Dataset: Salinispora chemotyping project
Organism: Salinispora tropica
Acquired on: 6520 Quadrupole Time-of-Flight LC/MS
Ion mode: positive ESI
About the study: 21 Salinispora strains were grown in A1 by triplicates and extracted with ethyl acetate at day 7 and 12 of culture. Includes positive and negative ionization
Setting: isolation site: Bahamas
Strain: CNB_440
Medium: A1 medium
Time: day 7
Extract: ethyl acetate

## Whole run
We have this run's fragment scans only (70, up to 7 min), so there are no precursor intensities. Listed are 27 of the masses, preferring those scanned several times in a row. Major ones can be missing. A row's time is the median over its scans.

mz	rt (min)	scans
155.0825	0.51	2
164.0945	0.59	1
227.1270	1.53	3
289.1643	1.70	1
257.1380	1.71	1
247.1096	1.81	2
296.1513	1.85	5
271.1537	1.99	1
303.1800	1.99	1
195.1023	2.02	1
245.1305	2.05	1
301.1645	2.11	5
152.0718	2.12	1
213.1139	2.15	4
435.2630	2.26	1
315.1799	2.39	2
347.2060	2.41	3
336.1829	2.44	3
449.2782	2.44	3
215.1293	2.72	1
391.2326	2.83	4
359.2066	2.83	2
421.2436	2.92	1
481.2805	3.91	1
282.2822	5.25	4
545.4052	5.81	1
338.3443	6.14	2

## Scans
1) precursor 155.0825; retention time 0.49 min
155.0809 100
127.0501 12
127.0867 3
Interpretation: Mass differences fit CO to 127.0867, C2H4 to 127.0501. Ion C7H11N2O2+, likely [M+H]+ of C7H10N2O2; structure open. This scan alone may not settle the call.
Structure candidates for C7H10N2O2 [M+H]+, most likely first:
THAZ, O=c1[nH]oc2c1CCNCC2 (11%)
not listed (89%)

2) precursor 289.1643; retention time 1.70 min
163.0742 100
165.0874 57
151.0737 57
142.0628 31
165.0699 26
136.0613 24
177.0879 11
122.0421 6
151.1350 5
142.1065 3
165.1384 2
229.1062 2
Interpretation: Ion C10H21N6O4+, likely [M+H]+ of C10H20N6O4; structure open. This scan alone may not settle the call.
Structure candidates for C10H20N6O4 [M+H]+, most likely first:
COCNc1nc(NCOC)nc(N(CO)COC)n1 (24%)
COCN(CO)c1nc(N)nc(N(COC)COC)n1 (16%)
not listed (60%)

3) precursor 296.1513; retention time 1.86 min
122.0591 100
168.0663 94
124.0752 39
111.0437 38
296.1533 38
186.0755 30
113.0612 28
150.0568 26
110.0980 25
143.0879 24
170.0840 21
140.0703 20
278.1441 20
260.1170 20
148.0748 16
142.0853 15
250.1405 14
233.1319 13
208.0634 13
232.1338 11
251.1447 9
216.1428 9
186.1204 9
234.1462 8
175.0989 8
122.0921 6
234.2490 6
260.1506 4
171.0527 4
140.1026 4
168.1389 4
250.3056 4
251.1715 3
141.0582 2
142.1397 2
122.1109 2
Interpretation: Mass differences fit CH2O2 + H2O to 232.1338. Fragment formulas: 168.0663 C8H10NO3+, 124.0752 C7H10NO+, 122.0591 C7H8NO+, 111.0437 C6H7O2+. Ion C15H22NO5+, likely [M+H]+ of C15H21NO5; structure open.
Structure candidates, most likely first:
CC12OC(=O)C1(C(O)C1C=CCCC1)NC(=O)C2CCO as [M+H]+ (39%)
CC1(O)C(CCO)C(=O)NC1(C(=O)O)C(O)C1C=CCCC1 as [M+H-H2O]+ (4%)
CC12OCCC1C(=O)NC2(C(=O)O)C(O)C1C=CCCC1 as [M+H]+ (4%)
not listed (53%)

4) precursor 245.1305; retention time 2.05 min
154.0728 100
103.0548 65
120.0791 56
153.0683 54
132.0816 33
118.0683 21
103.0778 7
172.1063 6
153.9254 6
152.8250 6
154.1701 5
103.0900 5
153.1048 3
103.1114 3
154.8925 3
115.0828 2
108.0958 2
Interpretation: [M+H]+ of C14H16N2O2; a weak lead is cyclo(L-Phe-D-Pro), O=C1NC(Cc2ccccc2)C(=O)N2CCCC12 or something close to it. This scan alone may not settle the call.

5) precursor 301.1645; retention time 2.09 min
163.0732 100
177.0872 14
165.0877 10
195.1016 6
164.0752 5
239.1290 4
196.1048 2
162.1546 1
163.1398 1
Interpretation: Fragment formulas: 177.0872 C6H13N2O4+, 163.0732 C6H7N6+. Ion C11H21N6O4+, likely [M+H]+ of C11H20N6O4; structure open.
Structure candidates, most likely first:
COCNc1nc(N(CO)COC)nc(N(CO)COC)n1 as [M+H-H2O]+ (18%)
COCNc1nc(NC(C)=O)nc(N(COC)COC)n1 as [M+H]+ (7%)
COCN(CO)c1nc(NCO)nc(N(COC)COC)n1 as [M+H-H2O]+ (6%)
COCNc1nc(N(C)COC)nc(N(C=O)COC)n1 as [M+H]+ (4%)
not listed (65%)

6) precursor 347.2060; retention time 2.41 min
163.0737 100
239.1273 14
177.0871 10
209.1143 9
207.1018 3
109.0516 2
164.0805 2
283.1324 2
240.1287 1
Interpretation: Tentatively COCNc1nc(N(COC)COC)nc(N(COC)COC)n1 (C13H26N6O5, [M+H]+).
Structure candidates for C13H26N6O5 [M+H]+, most likely first:
COCNc1nc(N(COC)COC)nc(N(COC)COC)n1 (69%)
not listed (31%)

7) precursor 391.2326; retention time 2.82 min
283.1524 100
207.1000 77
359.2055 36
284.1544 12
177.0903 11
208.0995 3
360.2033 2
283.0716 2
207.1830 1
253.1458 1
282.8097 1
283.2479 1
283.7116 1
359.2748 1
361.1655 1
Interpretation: Assigned ions: 359.2055 C14H27N6O5+, 177.0903 C11H13O2+. Hexa(methoxymethyl)melamine, C15H30N6O6, [M+H]+, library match (level 2). SMILES COCN(COC)c1nc(N(COC)COC)nc(N(COC)COC)n1

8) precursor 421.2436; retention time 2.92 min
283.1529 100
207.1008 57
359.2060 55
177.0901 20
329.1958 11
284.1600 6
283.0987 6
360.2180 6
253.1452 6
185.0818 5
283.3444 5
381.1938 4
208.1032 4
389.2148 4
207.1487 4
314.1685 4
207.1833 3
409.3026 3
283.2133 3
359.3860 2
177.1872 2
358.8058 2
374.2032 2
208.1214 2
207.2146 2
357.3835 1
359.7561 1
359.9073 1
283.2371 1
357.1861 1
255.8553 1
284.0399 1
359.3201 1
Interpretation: Assigned product ions: 207.1008 C12H15O3+, 177.0901 C11H13O2+. Likely COCOCN(COC)c1nc(N(COC)COC)nc(N(COC)COC)n1 (C16H32N6O7, [M+H]+).
Structure candidates for C16H32N6O7 [M+H]+, most likely first:
COCOCN(COC)c1nc(N(COC)COC)nc(N(COC)COC)n1 (73%)
not listed (27%)

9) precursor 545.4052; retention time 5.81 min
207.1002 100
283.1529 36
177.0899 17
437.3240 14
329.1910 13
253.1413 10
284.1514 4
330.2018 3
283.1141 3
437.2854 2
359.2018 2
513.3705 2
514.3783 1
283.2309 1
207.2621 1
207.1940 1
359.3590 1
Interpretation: Fragment formulas: 329.1910 C13H25N6O4+, 207.1002 C12H15O3+, 177.0899 C11H13O2+. Ion C26H53N6O6+, likely [M+H]+ of C26H52N6O6; structure open.
Structure candidates for C26H52N6O6 [M+H]+, most likely first:
CCCCCCCCCCCCOCN(COC)c1nc(N(COC)COC)nc(N(COC)COC)n1 (in silico) (22%)
not listed (78%)

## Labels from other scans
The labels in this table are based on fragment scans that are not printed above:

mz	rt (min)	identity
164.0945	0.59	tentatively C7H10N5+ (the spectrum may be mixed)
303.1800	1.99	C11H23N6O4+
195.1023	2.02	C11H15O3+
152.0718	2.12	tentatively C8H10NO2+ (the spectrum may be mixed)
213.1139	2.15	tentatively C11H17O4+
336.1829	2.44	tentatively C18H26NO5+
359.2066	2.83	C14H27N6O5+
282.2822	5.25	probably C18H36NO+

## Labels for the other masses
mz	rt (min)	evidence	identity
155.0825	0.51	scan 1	probably C7H10N2O2 [M+H]+
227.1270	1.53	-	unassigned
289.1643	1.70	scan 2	probably C10H20N6O4 [M+H]+
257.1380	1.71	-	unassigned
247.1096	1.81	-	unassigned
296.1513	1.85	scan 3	probably C15H21NO5 [M+H]+
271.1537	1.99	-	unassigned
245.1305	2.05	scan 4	tentatively cyclo(L-Phe-D-Pro) or an isomer, C14H16N2O2 [M+H]+
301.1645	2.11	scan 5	probably C11H20N6O4 [M+H]+
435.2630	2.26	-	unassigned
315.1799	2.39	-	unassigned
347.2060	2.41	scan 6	tentatively COCNc1nc(N(COC)COC)nc(N(COC)COC)n1, C13H26N6O5 [M+H]+, usually a lab contaminant
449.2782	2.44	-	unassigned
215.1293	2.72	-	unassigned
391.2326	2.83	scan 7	putatively Hexa(methoxymethyl)melamine, C15H30N6O6 [M+H]+, usually a lab contaminant
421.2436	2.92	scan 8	likely COCOCN(COC)c1nc(N(COC)COC)nc(N(COC)COC)n1, C16H32N6O7 [M+H]+, usually a lab contaminant
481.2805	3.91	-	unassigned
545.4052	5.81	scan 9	probably C26H52N6O6 [M+H]+
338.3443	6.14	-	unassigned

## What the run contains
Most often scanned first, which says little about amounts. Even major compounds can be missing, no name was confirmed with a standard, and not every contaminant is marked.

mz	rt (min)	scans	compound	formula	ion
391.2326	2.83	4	putatively Hexa(methoxymethyl)melamine, usually a lab contaminant	C15H30N6O6	[M+H]+
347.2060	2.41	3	tentatively COCNc1nc(N(COC)COC)nc(N(COC)COC)n1, usually a lab contaminant	C13H26N6O5	[M+H]+
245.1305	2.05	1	tentatively cyclo(L-Phe-D-Pro) or an isomer	C14H16N2O2	[M+H]+
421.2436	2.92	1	likely COCOCN(COC)c1nc(N(COC)COC)nc(N(COC)COC)n1, usually a lab contaminant	C16H32N6O7	[M+H]+